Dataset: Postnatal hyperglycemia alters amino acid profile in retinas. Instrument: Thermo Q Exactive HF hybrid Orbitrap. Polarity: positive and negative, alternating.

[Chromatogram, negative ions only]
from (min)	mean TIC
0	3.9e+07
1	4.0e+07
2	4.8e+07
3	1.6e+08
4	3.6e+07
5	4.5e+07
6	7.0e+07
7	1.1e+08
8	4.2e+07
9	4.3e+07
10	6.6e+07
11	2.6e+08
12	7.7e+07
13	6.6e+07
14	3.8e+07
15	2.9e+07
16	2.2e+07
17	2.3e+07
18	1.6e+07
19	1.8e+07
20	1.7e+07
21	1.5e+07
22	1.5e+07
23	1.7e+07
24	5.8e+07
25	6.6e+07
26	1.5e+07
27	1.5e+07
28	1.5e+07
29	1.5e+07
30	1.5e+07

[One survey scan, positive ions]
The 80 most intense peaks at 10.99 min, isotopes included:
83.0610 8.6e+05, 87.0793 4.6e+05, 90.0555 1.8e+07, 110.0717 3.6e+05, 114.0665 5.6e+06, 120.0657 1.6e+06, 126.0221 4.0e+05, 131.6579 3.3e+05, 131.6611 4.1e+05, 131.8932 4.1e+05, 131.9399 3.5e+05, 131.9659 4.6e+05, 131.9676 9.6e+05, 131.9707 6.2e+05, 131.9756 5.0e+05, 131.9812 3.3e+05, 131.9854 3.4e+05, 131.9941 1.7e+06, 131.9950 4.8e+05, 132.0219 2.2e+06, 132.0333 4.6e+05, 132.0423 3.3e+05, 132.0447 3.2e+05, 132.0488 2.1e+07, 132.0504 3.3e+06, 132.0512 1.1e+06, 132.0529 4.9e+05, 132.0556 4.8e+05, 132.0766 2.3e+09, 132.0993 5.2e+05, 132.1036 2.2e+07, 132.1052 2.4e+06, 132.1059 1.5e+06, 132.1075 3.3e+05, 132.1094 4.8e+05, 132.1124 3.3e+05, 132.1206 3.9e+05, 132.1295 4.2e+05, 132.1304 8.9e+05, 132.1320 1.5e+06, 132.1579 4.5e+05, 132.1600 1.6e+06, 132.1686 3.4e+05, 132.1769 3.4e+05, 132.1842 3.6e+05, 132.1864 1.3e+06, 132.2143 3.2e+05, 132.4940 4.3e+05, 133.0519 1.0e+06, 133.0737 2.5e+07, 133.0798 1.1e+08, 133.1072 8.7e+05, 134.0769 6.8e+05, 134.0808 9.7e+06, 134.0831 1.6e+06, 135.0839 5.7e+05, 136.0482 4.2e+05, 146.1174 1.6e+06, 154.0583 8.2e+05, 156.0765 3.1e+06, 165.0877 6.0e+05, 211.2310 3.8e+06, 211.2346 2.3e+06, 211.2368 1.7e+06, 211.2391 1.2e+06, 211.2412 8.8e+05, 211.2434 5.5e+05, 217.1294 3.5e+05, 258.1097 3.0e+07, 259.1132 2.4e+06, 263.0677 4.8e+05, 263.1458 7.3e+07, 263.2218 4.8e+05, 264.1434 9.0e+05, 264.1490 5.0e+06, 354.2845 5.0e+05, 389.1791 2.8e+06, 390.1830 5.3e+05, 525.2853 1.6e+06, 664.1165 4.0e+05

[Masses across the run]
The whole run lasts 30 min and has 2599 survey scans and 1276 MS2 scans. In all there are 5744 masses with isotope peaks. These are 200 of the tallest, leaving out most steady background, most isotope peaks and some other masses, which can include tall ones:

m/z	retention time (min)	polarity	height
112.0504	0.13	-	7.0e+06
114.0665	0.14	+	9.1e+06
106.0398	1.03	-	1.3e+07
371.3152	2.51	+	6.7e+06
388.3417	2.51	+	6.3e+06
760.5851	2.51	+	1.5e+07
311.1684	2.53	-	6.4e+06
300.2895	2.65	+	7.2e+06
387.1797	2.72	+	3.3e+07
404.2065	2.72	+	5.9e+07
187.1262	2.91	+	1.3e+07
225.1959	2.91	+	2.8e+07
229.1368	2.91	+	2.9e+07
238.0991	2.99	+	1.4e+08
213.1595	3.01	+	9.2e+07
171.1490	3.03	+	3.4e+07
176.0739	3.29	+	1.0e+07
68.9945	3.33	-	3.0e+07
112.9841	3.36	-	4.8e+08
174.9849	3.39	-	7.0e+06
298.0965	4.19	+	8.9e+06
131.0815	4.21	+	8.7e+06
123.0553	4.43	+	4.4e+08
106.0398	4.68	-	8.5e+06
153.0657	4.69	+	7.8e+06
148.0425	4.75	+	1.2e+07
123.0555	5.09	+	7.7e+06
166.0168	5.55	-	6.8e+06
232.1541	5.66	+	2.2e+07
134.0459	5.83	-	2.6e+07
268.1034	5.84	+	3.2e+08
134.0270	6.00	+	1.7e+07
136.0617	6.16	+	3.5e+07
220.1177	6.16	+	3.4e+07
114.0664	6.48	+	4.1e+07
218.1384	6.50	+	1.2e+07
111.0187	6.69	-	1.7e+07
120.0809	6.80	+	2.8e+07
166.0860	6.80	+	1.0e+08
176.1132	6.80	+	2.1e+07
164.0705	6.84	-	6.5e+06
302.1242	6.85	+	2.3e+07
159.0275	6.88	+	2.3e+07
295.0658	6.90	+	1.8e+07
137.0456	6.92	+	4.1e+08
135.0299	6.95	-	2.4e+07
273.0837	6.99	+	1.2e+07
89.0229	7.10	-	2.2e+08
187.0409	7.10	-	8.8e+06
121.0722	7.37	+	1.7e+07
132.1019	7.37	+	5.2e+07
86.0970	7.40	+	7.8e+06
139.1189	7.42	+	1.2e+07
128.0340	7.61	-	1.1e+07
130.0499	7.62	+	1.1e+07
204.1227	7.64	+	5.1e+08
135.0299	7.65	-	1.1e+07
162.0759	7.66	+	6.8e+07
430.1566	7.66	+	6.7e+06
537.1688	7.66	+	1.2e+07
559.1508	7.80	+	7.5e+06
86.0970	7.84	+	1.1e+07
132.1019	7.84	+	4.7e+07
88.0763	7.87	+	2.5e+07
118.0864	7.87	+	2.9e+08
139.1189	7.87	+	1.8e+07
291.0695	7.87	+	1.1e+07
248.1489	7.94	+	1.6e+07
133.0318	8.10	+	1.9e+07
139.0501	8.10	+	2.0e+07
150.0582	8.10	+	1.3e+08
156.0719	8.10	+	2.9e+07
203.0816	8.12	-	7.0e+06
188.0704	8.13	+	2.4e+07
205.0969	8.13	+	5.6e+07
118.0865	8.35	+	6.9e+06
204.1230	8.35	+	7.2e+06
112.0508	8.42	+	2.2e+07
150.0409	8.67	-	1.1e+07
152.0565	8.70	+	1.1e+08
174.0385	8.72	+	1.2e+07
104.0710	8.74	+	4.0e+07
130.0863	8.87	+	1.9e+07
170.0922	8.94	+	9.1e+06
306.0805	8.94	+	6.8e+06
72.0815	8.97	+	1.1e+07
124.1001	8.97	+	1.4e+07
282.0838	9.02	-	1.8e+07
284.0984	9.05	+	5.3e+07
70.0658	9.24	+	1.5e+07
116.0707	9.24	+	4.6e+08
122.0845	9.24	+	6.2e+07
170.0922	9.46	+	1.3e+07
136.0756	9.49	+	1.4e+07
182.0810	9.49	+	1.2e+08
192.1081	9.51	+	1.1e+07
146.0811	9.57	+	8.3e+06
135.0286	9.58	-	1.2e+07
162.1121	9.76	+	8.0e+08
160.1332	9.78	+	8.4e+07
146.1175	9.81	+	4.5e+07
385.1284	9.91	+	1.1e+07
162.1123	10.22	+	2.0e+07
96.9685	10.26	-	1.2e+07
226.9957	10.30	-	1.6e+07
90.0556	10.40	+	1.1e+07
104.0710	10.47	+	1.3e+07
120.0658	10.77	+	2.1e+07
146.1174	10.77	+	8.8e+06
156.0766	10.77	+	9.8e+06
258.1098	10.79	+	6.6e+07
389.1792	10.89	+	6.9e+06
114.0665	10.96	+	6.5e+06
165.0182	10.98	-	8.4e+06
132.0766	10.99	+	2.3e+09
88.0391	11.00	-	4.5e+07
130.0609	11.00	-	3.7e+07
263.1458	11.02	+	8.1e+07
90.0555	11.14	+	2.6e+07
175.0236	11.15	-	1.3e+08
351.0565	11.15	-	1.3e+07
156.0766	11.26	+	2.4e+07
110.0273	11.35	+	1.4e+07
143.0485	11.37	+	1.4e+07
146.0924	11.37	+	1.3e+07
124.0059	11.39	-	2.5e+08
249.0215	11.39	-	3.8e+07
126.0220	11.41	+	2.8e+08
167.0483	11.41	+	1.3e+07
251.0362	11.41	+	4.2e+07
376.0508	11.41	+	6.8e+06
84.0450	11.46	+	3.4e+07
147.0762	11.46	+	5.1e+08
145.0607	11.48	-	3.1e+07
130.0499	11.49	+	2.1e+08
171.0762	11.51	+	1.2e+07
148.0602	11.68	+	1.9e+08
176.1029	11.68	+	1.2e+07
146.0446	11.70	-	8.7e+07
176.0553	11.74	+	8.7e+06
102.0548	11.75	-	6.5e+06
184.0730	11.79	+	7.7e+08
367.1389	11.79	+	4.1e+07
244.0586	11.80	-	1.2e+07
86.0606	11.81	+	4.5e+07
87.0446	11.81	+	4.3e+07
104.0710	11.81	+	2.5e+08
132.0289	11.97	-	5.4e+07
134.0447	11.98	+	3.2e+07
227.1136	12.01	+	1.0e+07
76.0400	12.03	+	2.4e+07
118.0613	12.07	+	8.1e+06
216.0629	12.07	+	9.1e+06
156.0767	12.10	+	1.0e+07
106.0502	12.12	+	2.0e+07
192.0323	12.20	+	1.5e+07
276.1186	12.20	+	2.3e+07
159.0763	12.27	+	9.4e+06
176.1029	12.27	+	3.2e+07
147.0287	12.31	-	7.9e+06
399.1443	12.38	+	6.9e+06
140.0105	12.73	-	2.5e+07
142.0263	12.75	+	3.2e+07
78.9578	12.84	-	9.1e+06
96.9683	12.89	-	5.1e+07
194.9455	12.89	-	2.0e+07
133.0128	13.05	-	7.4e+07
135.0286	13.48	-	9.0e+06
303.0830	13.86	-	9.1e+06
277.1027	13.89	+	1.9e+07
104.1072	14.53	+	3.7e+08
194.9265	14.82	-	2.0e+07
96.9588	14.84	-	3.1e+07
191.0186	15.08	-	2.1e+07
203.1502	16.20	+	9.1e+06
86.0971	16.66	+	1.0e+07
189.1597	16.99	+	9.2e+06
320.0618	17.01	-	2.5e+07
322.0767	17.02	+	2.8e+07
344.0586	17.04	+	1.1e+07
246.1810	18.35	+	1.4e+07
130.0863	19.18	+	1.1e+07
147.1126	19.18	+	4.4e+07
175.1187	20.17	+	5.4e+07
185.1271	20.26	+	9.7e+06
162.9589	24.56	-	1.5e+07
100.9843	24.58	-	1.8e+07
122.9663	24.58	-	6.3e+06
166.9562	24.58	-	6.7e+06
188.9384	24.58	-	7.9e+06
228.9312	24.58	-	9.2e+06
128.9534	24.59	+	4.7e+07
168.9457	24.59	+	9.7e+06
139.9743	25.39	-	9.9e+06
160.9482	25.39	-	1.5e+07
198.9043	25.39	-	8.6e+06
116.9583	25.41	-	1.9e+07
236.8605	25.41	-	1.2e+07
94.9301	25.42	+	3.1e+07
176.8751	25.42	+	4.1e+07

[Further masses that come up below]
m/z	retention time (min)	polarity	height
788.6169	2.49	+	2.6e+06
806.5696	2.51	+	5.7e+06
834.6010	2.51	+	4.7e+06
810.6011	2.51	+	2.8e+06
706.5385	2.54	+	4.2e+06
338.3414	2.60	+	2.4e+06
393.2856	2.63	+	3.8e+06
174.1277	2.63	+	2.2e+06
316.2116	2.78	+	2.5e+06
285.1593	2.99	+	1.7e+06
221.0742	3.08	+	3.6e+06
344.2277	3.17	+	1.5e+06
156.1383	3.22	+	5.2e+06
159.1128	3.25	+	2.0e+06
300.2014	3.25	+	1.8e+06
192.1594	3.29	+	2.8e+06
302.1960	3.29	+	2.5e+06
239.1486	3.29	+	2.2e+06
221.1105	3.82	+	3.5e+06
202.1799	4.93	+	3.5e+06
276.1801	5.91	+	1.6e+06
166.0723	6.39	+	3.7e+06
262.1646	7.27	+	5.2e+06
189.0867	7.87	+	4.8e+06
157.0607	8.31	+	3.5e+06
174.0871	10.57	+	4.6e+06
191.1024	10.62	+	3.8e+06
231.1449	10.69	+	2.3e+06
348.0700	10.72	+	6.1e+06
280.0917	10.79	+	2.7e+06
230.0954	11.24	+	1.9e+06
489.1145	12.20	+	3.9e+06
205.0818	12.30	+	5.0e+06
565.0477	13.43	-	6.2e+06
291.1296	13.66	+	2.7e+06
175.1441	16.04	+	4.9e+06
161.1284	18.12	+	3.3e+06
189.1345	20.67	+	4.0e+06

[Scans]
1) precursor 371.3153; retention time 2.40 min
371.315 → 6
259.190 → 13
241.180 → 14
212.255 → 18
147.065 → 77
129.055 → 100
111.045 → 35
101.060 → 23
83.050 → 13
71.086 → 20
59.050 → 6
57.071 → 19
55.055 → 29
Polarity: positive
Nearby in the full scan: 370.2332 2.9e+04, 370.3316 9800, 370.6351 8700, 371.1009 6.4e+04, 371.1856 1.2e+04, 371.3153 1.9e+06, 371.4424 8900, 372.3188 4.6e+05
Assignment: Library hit: Di(2-ethylhexyl) adipate; C22H42O4; [M+H]+; C(=O)(CCCCC(=O)OCC(CC)CCCC)OCC(CC)CCCC. Class: Lipids and lipid-like molecules / Fatty Acyls.
Peak formulas, by exact mass:
  m/z 55.055 C4H7+
  m/z 57.071 C4H9+ from *CCCC
  m/z 59.050 C3H7O+
  m/z 71.086 C5H11+
  m/z 83.050 C5H7O+
  m/z 101.060 C5H9O2+
  m/z 111.045 C6H7O2+
  m/z 129.055 C6H9O3+
  m/z 147.065 C6H11O4+
  m/z 241.180 C14H25O3+ from *C(=O)CCCCC(=O)OCC(CC)CCCC
  m/z 259.190 C14H27O4+ from *OC(=O)CCCCC(=O)OCC(CC)CCCC
  m/z 371.315 precursor

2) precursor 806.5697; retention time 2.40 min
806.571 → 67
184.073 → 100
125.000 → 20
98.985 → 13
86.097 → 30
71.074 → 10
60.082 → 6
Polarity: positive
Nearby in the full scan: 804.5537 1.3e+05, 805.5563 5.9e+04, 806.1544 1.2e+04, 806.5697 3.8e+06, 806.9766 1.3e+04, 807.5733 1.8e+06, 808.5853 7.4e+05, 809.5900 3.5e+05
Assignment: Level 3: PC 38:6 | C46H80NO8P | [M+H]+.
Peak formulas, by exact mass:
  m/z 60.082 C3H10N+
  m/z 86.097 C5H12N+
  m/z 98.985 H4O4P+
  m/z 125.000 C2H6O4P+
  m/z 184.073 C5H15NO4P+
  m/z 806.571 precursor

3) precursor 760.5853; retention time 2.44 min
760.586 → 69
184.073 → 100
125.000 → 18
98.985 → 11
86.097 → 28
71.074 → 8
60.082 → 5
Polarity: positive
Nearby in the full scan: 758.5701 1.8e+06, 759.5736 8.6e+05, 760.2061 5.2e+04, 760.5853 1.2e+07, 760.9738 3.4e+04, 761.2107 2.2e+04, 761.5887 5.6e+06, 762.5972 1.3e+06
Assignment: Level 3: PC 34:1 | C42H82NO8P | [M+H]+.
Peak formulas, by exact mass:
  m/z 60.082 C3H10N+
  m/z 86.097 C5H12N+
  m/z 98.985 H4O4P+
  m/z 125.000 C2H6O4P+
  m/z 184.073 C5H15NO4P+
  m/z 760.586 precursor

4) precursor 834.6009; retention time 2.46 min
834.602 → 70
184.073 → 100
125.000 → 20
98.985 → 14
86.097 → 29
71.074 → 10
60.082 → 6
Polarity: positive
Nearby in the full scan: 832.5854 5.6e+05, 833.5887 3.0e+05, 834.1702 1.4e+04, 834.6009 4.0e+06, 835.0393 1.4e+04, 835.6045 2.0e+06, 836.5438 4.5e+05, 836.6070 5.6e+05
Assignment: Fragments are those of a phosphatidylcholine. Mass fits PC 40:6, C48H84NO8P, as [M+H]+. Only the total of carbons and double bonds is known.
Peak formulas, by exact mass:
  m/z 60.082 C3H10N+
  m/z 86.097 C5H12N+
  m/z 98.985 H4O4P+
  m/z 125.000 C2H6O4P+
  m/z 184.073 C5H15NO4P+
  m/z 834.602 precursor

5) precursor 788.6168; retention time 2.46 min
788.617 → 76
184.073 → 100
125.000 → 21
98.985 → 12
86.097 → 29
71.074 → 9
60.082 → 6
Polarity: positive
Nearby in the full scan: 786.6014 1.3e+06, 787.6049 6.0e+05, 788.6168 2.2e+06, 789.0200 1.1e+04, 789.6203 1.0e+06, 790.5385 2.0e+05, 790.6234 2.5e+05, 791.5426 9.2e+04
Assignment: Lipid: PC 36:1 (C44H86NO8P, [M+H]+).
Peak formulas, by exact mass:
  m/z 60.082 C3H10N+
  m/z 86.097 C5H12N+
  m/z 98.985 H4O4P+
  m/z 125.000 C2H6O4P+
  m/z 184.073 C5H15NO4P+
  m/z 788.617 precursor

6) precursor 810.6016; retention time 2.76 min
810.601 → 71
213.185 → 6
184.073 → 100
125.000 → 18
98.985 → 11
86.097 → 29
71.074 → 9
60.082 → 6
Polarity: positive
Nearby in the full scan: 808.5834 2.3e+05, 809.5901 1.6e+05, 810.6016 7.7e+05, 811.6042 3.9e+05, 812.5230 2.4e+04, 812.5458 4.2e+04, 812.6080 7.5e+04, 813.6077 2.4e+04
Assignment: This mass peaks at the same time as that of scan 5, and together they fit one molecule, C44H86NO8P, as [M+H]+ there and [M+Na]+ here. From this scan alone: Fragments are those of a phosphatidylcholine. Mass fits PC 38:4, C46H84NO8P, as [M+H]+.
Peak formulas, by exact mass:
  m/z 60.082 C3H10N+
  m/z 86.097 C5H12N+
  m/z 98.985 H4O4P+
  m/z 125.000 C2H6O4P+
  m/z 184.073 C5H15NO4P+
  m/z 213.185 C13H25O2+
  m/z 810.601 precursor

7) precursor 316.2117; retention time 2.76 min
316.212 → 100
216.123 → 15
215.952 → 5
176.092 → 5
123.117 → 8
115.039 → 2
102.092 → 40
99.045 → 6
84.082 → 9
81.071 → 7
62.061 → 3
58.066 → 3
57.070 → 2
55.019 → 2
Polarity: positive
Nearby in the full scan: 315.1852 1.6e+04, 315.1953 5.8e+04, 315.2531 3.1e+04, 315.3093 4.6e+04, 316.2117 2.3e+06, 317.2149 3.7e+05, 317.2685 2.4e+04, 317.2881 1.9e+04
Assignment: [M+H]+ of C16H29NO5; a weak lead is COC(=O)CCC(=O)OCCN1C(C)(C)CC(O)CC1(C)C or something close to it. Class: Fatty Acyls.
Possible structures for C16H29NO5 [M+H]+ (probability):
  COC(=O)CCC(=O)OCCN1C(C)(C)CC(O)CC1(C)C: 0.30
  C=C(CC(=O)OC)OOCCN1C(C)(C)CC(O)CC1(C)C: 0.13
  COC(=O)CCC(=O)OCCN1C(C)(C)CCC(O)C1(C)C: 0.05
  CC1(C)CC(O)CC(C)(C)N1CCOC(=O)CCCC(=O)O (in silico): 0.04
  not listed: 0.48
Peak formulas, by exact mass:
  m/z 55.019 C3H3O+
  m/z 57.070 C4H9+
  m/z 58.066 C3H8N+
  m/z 62.061 C2H8NO+
  m/z 81.071 C6H9+
  m/z 84.082 C5H10N+
  m/z 99.045 C5H7O2+
  m/z 102.092 C5H12NO+
  m/z 115.039 C5H7O3+
  m/z 123.117 C9H15+
  m/z 176.092 C7H14NO4+
  m/z 216.123 C10H18NO4+
  m/z 316.212 precursor

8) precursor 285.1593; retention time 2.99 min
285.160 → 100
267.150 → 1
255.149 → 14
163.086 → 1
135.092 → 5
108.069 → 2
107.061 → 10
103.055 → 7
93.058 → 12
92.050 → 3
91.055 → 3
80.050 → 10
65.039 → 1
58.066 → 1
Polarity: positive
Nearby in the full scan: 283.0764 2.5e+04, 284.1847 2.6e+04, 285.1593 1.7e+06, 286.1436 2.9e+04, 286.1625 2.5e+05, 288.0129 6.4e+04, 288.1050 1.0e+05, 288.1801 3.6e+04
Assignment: Putatively tropicamide (C17H20N2O2, [M+H]+): CCN(Cc1ccncc1)C(=O)C(CO)c1ccccc1. Compound class: Benzene and substituted derivatives.
Peak formulas, by exact mass:
  m/z 58.066 C3H8N+
  m/z 80.050 C5H6N+ from *c1ccncc1
  m/z 91.055 C7H7+ benzyl/tropylium
  m/z 92.050 C6H6N+ from *Cc1ccncc1
  m/z 93.058 C6H7N+•
  m/z 103.055 C8H7+
  m/z 107.061 C6H7N2+
  m/z 108.069 C6H8N2+•
  m/z 135.092 C8H11N2+ from *N(CC)Cc1ccncc1
  m/z 163.086 C9H11N2O+ from *C(=O)N(CC)Cc1ccncc1
  m/z 255.149 C16H19N2O+
  m/z 267.150 C17H19N2O+
  m/z 285.160 precursor

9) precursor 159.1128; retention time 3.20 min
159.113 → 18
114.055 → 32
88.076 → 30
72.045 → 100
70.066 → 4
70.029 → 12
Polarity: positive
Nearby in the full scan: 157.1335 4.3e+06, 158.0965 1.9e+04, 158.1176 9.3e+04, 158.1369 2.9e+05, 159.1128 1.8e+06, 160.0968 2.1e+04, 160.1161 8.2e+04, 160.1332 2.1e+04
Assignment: [M+H]+ of C7H14N2O2; best candidate, uncertain: N,N-dimethylmorpholine-4-carboxamide, CN(C)C(=O)N1CCOCC1. Class: Oxazinanes.
Possible structures for C7H14N2O2 [M+H]+ (probability):
  N,N-dimethylmorpholine-4-carboxamide, CN(C)C(=O)N1CCOCC1: 0.61
  not listed: 0.39
Peak formulas, by exact mass:
  m/z 70.029 C3H4NO+
  m/z 72.045 C3H6NO+
  m/z 88.076 C4H10NO+
  m/z 114.055 C5H8NO2+
  m/z 159.113 precursor

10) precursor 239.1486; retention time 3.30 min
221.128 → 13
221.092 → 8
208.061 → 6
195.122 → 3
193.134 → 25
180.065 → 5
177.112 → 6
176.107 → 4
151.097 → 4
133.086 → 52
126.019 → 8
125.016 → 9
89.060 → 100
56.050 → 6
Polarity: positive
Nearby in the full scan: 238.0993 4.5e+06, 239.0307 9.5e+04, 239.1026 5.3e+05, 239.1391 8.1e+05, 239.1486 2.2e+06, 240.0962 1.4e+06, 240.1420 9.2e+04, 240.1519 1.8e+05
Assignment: [M+H]+ of C10H22O6; a weak lead is pentaethylene glycol, OCCOCCOCCOCCOCCO or something close to it.
Possible structures for C10H22O6 [M+H]+ (probability):
  pentaethylene glycol, OCCOCCOCCOCCOCCO: 0.47
  not listed: 0.53
Peak formulas, by exact mass:
  m/z 89.060 C4H9O2+
  m/z 133.086 C6H13O3+
  m/z 151.097 C6H15O4+
  m/z 177.112 C8H17O4+

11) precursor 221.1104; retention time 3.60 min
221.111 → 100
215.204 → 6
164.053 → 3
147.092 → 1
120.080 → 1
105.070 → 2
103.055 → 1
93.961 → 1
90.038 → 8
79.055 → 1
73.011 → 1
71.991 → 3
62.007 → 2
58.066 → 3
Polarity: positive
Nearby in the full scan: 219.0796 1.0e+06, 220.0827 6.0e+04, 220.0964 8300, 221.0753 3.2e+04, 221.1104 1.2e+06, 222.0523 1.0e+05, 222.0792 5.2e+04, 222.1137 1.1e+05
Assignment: Xylazine, Cc1cccc(C)c1NC1=NCCCS1; C12H16N2S, [M+H]+. No standard was run. Class: Benzene and substituted derivatives.
Possible structures for C12H16N2S [M+H]+ (probability):
  Xylazine, Cc1cccc(C)c1NC1=NCCCS1: 0.96
  not listed: 0.04
Peak formulas, by exact mass:
  m/z 58.066 C3H8N+
  m/z 62.007 CH4NS+
  m/z 71.991 C2H2NS+
  m/z 73.011 C3H5S+
  m/z 79.055 C6H7+
  m/z 90.038 C3H8NS+
  m/z 103.055 C8H7+
  m/z 105.070 C8H9+ from *c1c(C)cccc1C
  m/z 120.080 C8H10N+ from *Nc1c(C)cccc1C
  m/z 147.092 C9H11N2+
  m/z 164.053 C9H10NS+
  m/z 221.111 precursor

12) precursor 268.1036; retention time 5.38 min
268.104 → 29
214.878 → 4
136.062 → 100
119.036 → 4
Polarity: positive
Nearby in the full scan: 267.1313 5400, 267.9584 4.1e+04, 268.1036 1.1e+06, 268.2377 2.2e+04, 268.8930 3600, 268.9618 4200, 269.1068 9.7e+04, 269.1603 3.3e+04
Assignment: [M+H]+ of C10H13N5O4, probably Adenosine, Nc1ncnc2c1ncn2C1OC(CO)C(O)C1O. Class: Purine nucleosides.
Possible structures for C10H13N5O4 [M+H]+ (probability):
  Adenosine, Nc1ncnc2c1ncn2C1OC(CO)C(O)C1O: 0.84
  not listed: 0.16
Peak formulas, by exact mass:
  m/z 136.062 C5H6N5+ protonated adenine
  m/z 268.104 precursor

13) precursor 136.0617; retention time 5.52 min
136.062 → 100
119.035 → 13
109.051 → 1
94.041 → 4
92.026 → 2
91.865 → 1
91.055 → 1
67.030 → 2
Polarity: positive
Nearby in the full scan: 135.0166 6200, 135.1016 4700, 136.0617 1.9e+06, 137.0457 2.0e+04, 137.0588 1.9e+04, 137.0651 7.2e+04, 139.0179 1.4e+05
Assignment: Neutral formula C5H5N5 ([M+H]+); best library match Adenine, SMILES c12nc[nH]c1ncnc2N. (Organoheterocyclic compounds > Imidazopyrimidines).
Peak formulas, by exact mass:
  m/z 67.030 C3H3N2+
  m/z 94.041 C4H4N3+
  m/z 109.051 C4H5N4+
  m/z 119.035 C5H3N4+
  m/z 136.062 precursor

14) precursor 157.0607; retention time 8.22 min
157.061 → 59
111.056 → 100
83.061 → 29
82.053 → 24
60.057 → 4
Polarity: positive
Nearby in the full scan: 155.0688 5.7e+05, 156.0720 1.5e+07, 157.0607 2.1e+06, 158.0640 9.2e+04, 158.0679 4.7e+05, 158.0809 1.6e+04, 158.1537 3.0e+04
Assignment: [M+H]+ of C6H8N2O3, probably O=C(O)C(O)Cc1c[nH]cn1. Class: Azoles.
Possible structures for C6H8N2O3 [M+H]+ (probability):
  O=C(O)C(O)Cc1c[nH]cn1: 0.81
  not listed: 0.19
Peak formulas, by exact mass:
  m/z 83.061 C4H7N2+ from *Cc1c[nH]cn1
  m/z 111.056 C5H7N2O+
  m/z 157.061 precursor

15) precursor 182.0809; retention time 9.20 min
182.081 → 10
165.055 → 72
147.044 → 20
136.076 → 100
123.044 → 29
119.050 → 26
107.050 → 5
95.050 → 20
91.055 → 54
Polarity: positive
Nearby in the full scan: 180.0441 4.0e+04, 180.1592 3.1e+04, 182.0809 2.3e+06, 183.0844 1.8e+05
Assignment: [M+H]+ of Tyrosine (C9H11NO3); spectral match. NC(Cc1ccc(O)cc1)C(=O)O. Class: Organic acids and derivatives > Carboxylic acids and derivatives.
Peak formulas, by exact mass:
  m/z 91.055 C7H7+
  m/z 95.050 C6H7O+
  m/z 107.050 C7H7O+
  m/z 119.050 C8H7O+
  m/z 123.044 C7H7O2+
  m/z 136.076 C8H10NO+
  m/z 147.044 C9H7O2+
  m/z 165.055 C9H9O3+
  m/z 182.081 precursor

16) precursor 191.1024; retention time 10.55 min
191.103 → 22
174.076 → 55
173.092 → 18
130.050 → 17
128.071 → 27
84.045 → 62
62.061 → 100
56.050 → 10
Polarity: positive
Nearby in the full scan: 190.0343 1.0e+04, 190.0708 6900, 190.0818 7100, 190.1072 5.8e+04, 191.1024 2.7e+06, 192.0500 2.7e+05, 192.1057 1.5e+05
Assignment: [M+H]+ of C7H14N2O4; best candidate, uncertain: n5-(2-hydroxyethyl)-l-glutamine, NC(CCC(=O)NCCO)C(=O)O. Class: Carboxylic acids and derivatives.
Possible structures for C7H14N2O4 [M+H]+ (probability):
  n5-(2-hydroxyethyl)-l-glutamine, NC(CCC(=O)NCCO)C(=O)O: 0.65
  2-amino-5-(2-aminoethoxy)-5-oxopentanoic acid, NCCOC(=O)CCC(N)C(=O)O: 0.12
  not listed: 0.23
Peak formulas, by exact mass:
  m/z 56.050 C3H6N+
  m/z 62.061 C2H8NO+
  m/z 84.045 C4H6NO+
  m/z 128.071 C6H10NO2+
  m/z 130.050 C5H8NO3+
  m/z 173.092 C7H13N2O3+
  m/z 174.076 C7H12NO4+
  m/z 191.103 precursor

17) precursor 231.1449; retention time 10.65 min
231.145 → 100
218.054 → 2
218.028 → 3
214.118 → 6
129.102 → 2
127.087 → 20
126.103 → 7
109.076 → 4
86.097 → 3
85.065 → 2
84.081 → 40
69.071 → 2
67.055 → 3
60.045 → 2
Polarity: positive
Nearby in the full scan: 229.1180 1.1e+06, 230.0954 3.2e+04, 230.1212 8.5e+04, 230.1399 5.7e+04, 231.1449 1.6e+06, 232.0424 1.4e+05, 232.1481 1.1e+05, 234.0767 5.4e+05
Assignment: [M+H]+ of C9H18N4O3; best candidate, uncertain: 2-acetamido-6-(diaminomethylideneamino)hexanoic acid, CC(=O)NC(CCCCN=C(N)N)C(=O)O. Class: Carboxylic acids and derivatives.
Possible structures for C9H18N4O3 [M+H]+ (probability):
  2-acetamido-6-(diaminomethylideneamino)hexanoic acid, CC(=O)NC(CCCCN=C(N)N)C(=O)O: 0.52
  not listed: 0.48
Peak formulas, by exact mass:
  m/z 60.045 C2H6NO+
  m/z 67.055 C5H7+
  m/z 69.071 C5H9+
  m/z 84.081 C5H10N+
  m/z 85.065 C5H9O+
  m/z 86.097 C5H12N+
  m/z 109.076 C6H9N2+
  m/z 126.103 C6H12N3+
  m/z 127.087 C6H11N2O+
  m/z 129.102 C6H13N2O+
  m/z 231.145 precursor

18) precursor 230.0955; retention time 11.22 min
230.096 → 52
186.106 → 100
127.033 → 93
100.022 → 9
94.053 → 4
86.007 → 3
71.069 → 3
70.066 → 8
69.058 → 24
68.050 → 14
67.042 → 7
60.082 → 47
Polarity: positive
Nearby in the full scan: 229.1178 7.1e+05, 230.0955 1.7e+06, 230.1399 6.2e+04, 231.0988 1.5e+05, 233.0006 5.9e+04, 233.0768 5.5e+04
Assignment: Putatively Ergothioneine (C9H16N3O2S, [M]+): C[N+](C)(C)C(Cc1c[nH]c(=S)[nH]1)C(=O)O. Compound class: Organic acids and derivatives > Carboxylic acids and derivatives.
Peak formulas, by exact mass:
  m/z 60.082 C3H10N+ protonated trimethylamine
  m/z 68.050 C4H6N+
  m/z 86.007 C3H4NS+
  m/z 100.022 C4H6NS+
  m/z 127.033 C5H7N2S+
  m/z 186.106 C8H16N3S+
  m/z 230.096 precursor

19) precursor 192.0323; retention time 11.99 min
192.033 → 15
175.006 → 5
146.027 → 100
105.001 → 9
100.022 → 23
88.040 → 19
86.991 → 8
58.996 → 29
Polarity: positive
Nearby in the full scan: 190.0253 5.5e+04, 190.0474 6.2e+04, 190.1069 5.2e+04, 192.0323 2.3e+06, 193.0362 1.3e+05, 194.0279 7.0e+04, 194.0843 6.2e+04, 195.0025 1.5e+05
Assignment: [M+H]+ of C6H9NO4S; best candidate, uncertain: 2-methyl-1,3-thiazolidine-2,4-dicarboxylic acid, CC1(C(=O)O)NC(C(=O)O)CS1. Class: Carboxylic acids and derivatives.
Possible structures for C6H9NO4S [M+H]+ (probability):
  2-methyl-1,3-thiazolidine-2,4-dicarboxylic acid, CC1(C(=O)O)NC(C(=O)O)CS1: 0.61
  2-(carboxymethyl)-1,3-thiazolidine-4-carboxylic acid, O=C(O)CC1NC(C(=O)O)CS1: 0.06
  thiomorpholine-3,5-dicarboxylic acid, O=C(O)C1CSCC(C(=O)O)N1: 0.06
  thiomorpholine-2,5-dicarboxylic acid, O=C(O)C1CSC(C(=O)O)CN1: 0.05
  2-methyl-1,3-thiazolidine-2,5-dicarboxylic acid, CC1(C(=O)O)NCC(C(=O)O)S1: 0.04
  not listed: 0.18
Peak formulas, by exact mass:
  m/z 58.996 C2H3S+
  m/z 86.991 C3H3OS+
  m/z 88.040 C3H6NO2+
  m/z 100.022 C4H6NS+
  m/z 105.001 C3H5O2S+
  m/z 146.027 C5H8NO2S+
  m/z 175.006 C6H7O4S+
  m/z 192.033 precursor

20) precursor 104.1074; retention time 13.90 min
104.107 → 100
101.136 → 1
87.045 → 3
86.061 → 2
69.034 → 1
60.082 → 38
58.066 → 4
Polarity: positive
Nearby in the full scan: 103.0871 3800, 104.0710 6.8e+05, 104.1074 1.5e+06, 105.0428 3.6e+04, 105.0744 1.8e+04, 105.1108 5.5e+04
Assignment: Choline, C[N+](C)(C)CCO; C5H14NO, [M]+. No standard was run. Class: Organonitrogen compounds.
Possible structures for C5H14NO [M]+ (probability):
  Choline, C[N+](C)(C)CCO: 0.92
  not listed: 0.08
Peak formulas, by exact mass:
  m/z 58.066 C3H8N+ dimethyliminium
  m/z 60.082 C3H10N+ protonated trimethylamine
  m/z 104.107 precursor

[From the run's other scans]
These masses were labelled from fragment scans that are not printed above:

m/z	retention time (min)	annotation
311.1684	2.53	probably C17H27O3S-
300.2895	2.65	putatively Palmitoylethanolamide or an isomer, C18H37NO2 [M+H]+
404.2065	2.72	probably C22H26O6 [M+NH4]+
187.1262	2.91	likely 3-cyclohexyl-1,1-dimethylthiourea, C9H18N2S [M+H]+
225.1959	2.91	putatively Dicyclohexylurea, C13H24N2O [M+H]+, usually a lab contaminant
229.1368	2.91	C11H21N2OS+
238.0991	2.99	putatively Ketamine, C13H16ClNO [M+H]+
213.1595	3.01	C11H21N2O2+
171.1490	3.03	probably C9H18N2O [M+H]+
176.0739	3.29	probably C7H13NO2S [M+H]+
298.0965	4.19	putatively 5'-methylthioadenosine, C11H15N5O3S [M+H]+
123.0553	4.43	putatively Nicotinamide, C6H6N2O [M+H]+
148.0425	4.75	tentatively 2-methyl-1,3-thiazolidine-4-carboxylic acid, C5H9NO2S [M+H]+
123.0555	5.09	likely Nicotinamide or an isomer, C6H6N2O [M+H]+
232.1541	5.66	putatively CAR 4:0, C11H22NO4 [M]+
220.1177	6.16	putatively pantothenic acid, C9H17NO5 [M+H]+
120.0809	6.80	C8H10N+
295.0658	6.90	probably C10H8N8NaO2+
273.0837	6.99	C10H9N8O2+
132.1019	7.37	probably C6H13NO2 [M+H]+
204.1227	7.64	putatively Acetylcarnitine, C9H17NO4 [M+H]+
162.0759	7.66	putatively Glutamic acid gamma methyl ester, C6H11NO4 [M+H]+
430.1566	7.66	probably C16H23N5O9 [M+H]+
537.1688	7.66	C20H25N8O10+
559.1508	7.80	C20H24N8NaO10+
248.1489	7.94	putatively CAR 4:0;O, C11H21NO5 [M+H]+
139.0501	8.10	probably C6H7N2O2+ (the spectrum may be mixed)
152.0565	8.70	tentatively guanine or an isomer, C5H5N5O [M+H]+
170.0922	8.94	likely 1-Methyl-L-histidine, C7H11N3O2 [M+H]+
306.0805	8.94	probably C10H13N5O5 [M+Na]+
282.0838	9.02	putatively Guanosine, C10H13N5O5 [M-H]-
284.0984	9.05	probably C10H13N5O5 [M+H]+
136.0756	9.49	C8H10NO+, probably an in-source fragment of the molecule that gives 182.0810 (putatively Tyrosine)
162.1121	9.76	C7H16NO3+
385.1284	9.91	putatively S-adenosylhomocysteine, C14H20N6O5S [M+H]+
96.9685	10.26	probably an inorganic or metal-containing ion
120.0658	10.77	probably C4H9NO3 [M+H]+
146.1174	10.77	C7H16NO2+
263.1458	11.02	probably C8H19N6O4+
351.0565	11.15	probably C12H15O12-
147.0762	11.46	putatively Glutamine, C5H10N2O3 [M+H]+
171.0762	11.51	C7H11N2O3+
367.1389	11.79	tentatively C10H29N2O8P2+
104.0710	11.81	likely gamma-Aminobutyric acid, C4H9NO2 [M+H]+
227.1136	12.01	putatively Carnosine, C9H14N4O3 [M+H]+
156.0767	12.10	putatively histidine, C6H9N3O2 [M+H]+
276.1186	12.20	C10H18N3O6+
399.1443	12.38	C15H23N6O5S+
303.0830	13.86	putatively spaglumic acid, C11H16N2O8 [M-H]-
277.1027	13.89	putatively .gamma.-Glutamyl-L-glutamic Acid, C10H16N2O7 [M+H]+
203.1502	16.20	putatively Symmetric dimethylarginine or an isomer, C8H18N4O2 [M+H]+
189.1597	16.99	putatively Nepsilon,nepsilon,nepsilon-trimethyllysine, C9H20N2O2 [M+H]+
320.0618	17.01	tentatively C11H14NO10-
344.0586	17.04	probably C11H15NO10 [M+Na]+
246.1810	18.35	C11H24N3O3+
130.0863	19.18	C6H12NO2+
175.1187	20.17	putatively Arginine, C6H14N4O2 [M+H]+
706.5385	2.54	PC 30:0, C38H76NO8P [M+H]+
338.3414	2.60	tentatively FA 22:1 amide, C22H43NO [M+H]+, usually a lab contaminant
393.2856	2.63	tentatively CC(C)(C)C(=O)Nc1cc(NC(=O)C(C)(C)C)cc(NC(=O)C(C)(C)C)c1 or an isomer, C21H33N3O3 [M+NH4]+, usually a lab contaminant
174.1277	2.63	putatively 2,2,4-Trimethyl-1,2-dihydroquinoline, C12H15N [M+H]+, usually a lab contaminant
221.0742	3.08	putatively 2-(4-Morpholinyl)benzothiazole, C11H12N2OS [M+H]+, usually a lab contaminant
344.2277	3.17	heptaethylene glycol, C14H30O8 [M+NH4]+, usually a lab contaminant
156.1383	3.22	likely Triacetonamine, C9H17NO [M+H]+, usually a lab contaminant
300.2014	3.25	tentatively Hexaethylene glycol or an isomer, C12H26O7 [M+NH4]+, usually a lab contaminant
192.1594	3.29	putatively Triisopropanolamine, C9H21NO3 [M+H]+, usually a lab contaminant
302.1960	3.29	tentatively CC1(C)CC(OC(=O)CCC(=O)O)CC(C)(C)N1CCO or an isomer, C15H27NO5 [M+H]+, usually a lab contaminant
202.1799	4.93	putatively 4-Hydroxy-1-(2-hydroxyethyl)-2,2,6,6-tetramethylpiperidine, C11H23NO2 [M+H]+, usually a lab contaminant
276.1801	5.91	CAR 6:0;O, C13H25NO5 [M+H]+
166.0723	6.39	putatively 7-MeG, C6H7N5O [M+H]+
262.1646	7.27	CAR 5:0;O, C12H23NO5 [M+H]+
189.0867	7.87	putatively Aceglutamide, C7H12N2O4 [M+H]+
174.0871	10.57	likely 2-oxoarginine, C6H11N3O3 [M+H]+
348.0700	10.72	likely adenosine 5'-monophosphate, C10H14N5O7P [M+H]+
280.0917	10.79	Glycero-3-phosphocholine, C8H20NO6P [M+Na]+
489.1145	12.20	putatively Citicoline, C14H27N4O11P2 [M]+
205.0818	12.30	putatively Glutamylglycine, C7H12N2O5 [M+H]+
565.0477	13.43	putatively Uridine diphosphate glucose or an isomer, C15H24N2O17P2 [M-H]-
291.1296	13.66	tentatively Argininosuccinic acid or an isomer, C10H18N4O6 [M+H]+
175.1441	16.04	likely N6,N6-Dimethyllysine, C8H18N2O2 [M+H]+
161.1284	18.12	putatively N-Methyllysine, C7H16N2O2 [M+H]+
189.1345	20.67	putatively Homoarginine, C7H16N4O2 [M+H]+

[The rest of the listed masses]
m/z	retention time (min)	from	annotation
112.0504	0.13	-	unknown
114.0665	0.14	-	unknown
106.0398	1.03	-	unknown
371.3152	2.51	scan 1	putatively Di(2-ethylhexyl) adipate, C22H42O4 [M+H]+, usually a lab contaminant
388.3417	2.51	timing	probably [M+NH4]+ of the molecule that gives 371.3152 (putatively Di(2-ethylhexyl) adipate), usually a lab contaminant
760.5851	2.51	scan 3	PC 34:1, C42H82NO8P [M+H]+
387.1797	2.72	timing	probably [M+H]+ of the molecule that gives 404.2065 (C22H26O6)
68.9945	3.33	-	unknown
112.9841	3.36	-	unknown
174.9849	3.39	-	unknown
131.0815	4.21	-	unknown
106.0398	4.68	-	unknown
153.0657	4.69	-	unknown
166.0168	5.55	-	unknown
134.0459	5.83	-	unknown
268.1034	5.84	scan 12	likely Adenosine, C10H13N5O4 [M+H]+
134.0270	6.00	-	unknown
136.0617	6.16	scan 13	putatively Adenine, C5H5N5 [M+H]+
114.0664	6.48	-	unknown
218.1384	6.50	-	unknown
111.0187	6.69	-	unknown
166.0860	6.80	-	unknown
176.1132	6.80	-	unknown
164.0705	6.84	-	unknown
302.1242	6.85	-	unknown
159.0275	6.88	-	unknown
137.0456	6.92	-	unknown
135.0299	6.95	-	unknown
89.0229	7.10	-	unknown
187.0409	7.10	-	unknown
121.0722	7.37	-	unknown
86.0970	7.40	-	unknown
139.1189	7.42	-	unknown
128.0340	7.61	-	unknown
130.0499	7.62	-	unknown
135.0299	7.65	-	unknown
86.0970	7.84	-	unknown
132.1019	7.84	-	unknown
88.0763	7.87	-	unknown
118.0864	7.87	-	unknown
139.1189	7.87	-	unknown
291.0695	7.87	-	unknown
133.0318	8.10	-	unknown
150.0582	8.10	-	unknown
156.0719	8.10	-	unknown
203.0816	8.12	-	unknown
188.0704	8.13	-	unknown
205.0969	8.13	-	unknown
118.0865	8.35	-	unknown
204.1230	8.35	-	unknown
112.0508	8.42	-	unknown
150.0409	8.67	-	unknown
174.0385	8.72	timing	probably [M+Na]+ of the molecule that gives 152.0565 (tentatively guanine or an isomer)
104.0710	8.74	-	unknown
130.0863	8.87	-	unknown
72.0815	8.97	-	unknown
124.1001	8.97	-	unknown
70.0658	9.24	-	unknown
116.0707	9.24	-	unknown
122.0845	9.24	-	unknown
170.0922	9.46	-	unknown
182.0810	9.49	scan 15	putatively Tyrosine, C9H11NO3 [M+H]+
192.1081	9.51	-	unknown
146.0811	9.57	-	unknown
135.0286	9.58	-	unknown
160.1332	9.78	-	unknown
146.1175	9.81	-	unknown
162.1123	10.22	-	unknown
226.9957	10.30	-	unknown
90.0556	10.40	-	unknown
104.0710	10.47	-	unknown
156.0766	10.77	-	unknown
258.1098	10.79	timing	probably [M+H]+ of the molecule that gives 280.0917 (Glycero-3-phosphocholine)
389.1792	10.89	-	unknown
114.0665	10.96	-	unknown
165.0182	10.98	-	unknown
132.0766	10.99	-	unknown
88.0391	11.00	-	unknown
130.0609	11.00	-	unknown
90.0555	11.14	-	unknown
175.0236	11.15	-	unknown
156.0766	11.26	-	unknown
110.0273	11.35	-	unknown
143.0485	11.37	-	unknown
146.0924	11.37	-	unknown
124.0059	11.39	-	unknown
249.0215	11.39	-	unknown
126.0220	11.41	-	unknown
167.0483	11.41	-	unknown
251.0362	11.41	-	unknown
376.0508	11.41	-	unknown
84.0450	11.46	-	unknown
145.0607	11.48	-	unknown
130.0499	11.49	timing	probably [M+H-NH3]+ of the molecule that gives 147.0762 (putatively Glutamine)
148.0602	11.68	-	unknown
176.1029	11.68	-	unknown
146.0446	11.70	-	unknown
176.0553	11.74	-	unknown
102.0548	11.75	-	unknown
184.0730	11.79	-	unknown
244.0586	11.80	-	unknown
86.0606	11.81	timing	probably [M+H-H2O]+ of the molecule that gives 104.0710 (likely gamma-Aminobutyric acid)
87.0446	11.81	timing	probably [M+H-NH3]+ of the molecule that gives 104.0710 (likely gamma-Aminobutyric acid)
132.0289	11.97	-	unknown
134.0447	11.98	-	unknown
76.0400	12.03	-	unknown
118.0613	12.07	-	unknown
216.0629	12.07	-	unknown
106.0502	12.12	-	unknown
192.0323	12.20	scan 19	tentatively 2-methyl-1,3-thiazolidine-2,4-dicarboxylic acid, C6H9NO4S [M+H]+
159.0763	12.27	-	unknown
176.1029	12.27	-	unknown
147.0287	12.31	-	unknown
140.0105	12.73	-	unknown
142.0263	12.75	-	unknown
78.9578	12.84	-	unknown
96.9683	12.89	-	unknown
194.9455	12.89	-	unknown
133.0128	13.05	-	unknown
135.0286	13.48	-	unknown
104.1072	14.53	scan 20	Choline, C5H14NO [M]+
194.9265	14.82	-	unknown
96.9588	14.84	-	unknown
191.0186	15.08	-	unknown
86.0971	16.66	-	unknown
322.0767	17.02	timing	probably [M+H]+ of the molecule that gives 344.0586 (C11H15NO10)
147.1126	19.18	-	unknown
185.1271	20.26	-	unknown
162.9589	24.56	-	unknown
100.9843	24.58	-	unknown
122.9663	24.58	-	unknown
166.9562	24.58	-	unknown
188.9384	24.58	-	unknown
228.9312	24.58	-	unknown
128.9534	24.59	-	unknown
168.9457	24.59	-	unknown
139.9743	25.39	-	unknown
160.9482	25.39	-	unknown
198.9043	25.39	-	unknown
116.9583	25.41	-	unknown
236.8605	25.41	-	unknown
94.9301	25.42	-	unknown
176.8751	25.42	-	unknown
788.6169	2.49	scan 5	PC 36:1, C44H86NO8P [M+H]+
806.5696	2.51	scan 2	PC 38:6, C46H80NO8P [M+H]+
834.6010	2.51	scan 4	PC 40:6, C48H84NO8P [M+H]+
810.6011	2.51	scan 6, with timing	PC 38:4, C46H84NO8P [M+H]+, though it may just be [M+Na]+ of the molecule that gives 788.6169 (PC 36:1)
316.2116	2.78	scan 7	tentatively COC(=O)CCC(=O)OCCN1C(C)(C)CC(O)CC1(C)C or an isomer, C16H29NO5 [M+H]+, usually a lab contaminant
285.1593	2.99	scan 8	putatively tropicamide, C17H20N2O2 [M+H]+
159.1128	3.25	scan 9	tentatively N,N-dimethylmorpholine-4-carboxamide, C7H14N2O2 [M+H]+
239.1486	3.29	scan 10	tentatively pentaethylene glycol or an isomer, C10H22O6 [M+H]+, usually a lab contaminant
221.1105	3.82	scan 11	Xylazine, C12H16N2S [M+H]+
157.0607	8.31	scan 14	likely O=C(O)C(O)Cc1c[nH]cn1, C6H8N2O3 [M+H]+
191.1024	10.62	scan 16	tentatively n5-(2-hydroxyethyl)-l-glutamine, C7H14N2O4 [M+H]+
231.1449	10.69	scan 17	tentatively 2-acetamido-6-(diaminomethylideneamino)hexanoic acid, C9H18N4O3 [M+H]+
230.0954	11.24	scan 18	putatively Ergothioneine, C9H16N3O2S [M]+

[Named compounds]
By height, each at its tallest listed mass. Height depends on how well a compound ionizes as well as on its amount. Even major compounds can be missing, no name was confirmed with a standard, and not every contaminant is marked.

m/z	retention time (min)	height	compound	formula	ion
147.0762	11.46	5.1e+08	putatively Glutamine	C5H10N2O3	[M+H]+
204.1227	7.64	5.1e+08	putatively Acetylcarnitine	C9H17NO4	[M+H]+
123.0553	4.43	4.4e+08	putatively Nicotinamide	C6H6N2O	[M+H]+
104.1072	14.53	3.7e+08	Choline	C5H14NO	[M]+
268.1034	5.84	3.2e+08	likely Adenosine	C10H13N5O4	[M+H]+
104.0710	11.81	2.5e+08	likely gamma-Aminobutyric acid	C4H9NO2	[M+H]+
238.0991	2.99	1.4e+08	putatively Ketamine	C13H16ClNO	[M+H]+
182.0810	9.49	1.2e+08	putatively Tyrosine	C9H11NO3	[M+H]+
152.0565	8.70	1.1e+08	tentatively guanine or an isomer	C5H5N5O	[M+H]+
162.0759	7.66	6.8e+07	putatively Glutamic acid gamma methyl ester	C6H11NO4	[M+H]+
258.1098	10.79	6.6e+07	Glycero-3-phosphocholine	C8H20NO6P	probably [M+H]+
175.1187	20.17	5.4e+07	putatively Arginine	C6H14N4O2	[M+H]+
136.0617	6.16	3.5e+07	putatively Adenine	C5H5N5	[M+H]+
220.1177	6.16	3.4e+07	putatively pantothenic acid	C9H17NO5	[M+H]+
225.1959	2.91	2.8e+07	putatively Dicyclohexylurea, usually a lab contaminant	C13H24N2O	[M+H]+
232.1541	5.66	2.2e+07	putatively CAR 4:0	C11H22NO4	[M]+
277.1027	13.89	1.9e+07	putatively .gamma.-Glutamyl-L-glutamic Acid	C10H16N2O7	[M+H]+
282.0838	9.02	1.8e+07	putatively Guanosine	C10H13N5O5	[M-H]-
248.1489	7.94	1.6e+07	putatively CAR 4:0;O	C11H21NO5	[M+H]+
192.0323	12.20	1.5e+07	tentatively 2-methyl-1,3-thiazolidine-2,4-dicarboxylic acid	C6H9NO4S	[M+H]+
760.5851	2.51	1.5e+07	PC 34:1	C42H82NO8P	[M+H]+
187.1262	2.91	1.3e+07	likely 3-cyclohexyl-1,1-dimethylthiourea	C9H18N2S	[M+H]+
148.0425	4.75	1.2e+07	tentatively 2-methyl-1,3-thiazolidine-4-carboxylic acid	C5H9NO2S	[M+H]+
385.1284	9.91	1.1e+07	putatively S-adenosylhomocysteine	C14H20N6O5S	[M+H]+
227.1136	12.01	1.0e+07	putatively Carnosine	C9H14N4O3	[M+H]+
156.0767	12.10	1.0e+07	putatively histidine	C6H9N3O2	[M+H]+
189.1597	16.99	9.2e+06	putatively Nepsilon,nepsilon,nepsilon-trimethyllysine	C9H20N2O2	[M+H]+
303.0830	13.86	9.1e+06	putatively spaglumic acid	C11H16N2O8	[M-H]-
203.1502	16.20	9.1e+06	putatively Symmetric dimethylarginine or an isomer	C8H18N4O2	[M+H]+
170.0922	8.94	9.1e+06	likely 1-Methyl-L-histidine	C7H11N3O2	[M+H]+
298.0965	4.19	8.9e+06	putatively 5'-methylthioadenosine	C11H15N5O3S	[M+H]+
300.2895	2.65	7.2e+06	putatively Palmitoylethanolamide or an isomer	C18H37NO2	[M+H]+
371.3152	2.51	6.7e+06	putatively Di(2-ethylhexyl) adipate, usually a lab contaminant	C22H42O4	[M+H]+
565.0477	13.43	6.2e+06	putatively Uridine diphosphate glucose or an isomer	C15H24N2O17P2	[M-H]-
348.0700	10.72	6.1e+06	likely adenosine 5'-monophosphate	C10H14N5O7P	[M+H]+
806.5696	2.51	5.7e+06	PC 38:6	C46H80NO8P	[M+H]+
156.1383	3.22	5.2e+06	likely Triacetonamine, usually a lab contaminant	C9H17NO	[M+H]+
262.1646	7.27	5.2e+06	CAR 5:0;O	C12H23NO5	[M+H]+
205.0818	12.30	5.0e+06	putatively Glutamylglycine	C7H12N2O5	[M+H]+
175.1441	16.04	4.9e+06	likely N6,N6-Dimethyllysine	C8H18N2O2	[M+H]+
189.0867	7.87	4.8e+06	putatively Aceglutamide	C7H12N2O4	[M+H]+
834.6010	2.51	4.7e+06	PC 40:6	C48H84NO8P	[M+H]+
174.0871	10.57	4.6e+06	likely 2-oxoarginine	C6H11N3O3	[M+H]+
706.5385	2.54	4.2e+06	PC 30:0	C38H76NO8P	[M+H]+
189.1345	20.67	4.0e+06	putatively Homoarginine	C7H16N4O2	[M+H]+
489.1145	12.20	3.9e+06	putatively Citicoline	C14H27N4O11P2	[M]+
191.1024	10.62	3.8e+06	tentatively n5-(2-hydroxyethyl)-l-glutamine	C7H14N2O4	[M+H]+
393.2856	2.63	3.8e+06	tentatively CC(C)(C)C(=O)Nc1cc(NC(=O)C(C)(C)C)cc(NC(=O)C(C)(C)C)c1 or an isomer, usually a lab contaminant	C21H33N3O3	[M+NH4]+
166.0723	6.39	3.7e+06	putatively 7-MeG	C6H7N5O	[M+H]+
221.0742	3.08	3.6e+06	putatively 2-(4-Morpholinyl)benzothiazole, usually a lab contaminant	C11H12N2OS	[M+H]+
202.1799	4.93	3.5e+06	putatively 4-Hydroxy-1-(2-hydroxyethyl)-2,2,6,6-tetramethylpiperidine, usually a lab contaminant	C11H23NO2	[M+H]+
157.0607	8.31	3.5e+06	likely O=C(O)C(O)Cc1c[nH]cn1	C6H8N2O3	[M+H]+
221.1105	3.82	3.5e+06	Xylazine	C12H16N2S	[M+H]+
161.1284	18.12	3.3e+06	putatively N-Methyllysine	C7H16N2O2	[M+H]+
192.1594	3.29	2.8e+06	putatively Triisopropanolamine, usually a lab contaminant	C9H21NO3	[M+H]+
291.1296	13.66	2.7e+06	tentatively Argininosuccinic acid or an isomer	C10H18N4O6	[M+H]+
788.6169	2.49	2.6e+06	PC 36:1	C44H86NO8P	[M+H]+
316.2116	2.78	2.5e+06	tentatively COC(=O)CCC(=O)OCCN1C(C)(C)CC(O)CC1(C)C or an isomer, usually a lab contaminant	C16H29NO5	[M+H]+
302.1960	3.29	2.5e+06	tentatively CC1(C)CC(OC(=O)CCC(=O)O)CC(C)(C)N1CCO or an isomer, usually a lab contaminant	C15H27NO5	[M+H]+
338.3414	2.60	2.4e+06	tentatively FA 22:1 amide, usually a lab contaminant	C22H43NO	[M+H]+
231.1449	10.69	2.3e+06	tentatively 2-acetamido-6-(diaminomethylideneamino)hexanoic acid	C9H18N4O3	[M+H]+
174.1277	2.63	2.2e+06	putatively 2,2,4-Trimethyl-1,2-dihydroquinoline, usually a lab contaminant	C12H15N	[M+H]+
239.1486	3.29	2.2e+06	tentatively pentaethylene glycol or an isomer, usually a lab contaminant	C10H22O6	[M+H]+
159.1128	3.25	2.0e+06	tentatively N,N-dimethylmorpholine-4-carboxamide	C7H14N2O2	[M+H]+
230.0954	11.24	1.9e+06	putatively Ergothioneine	C9H16N3O2S	[M]+
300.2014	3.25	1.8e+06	tentatively Hexaethylene glycol or an isomer, usually a lab contaminant	C12H26O7	[M+NH4]+
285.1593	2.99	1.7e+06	putatively tropicamide	C17H20N2O2	[M+H]+
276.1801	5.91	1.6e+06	CAR 6:0;O	C13H25NO5	[M+H]+
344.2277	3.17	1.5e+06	heptaethylene glycol, usually a lab contaminant	C14H30O8	[M+NH4]+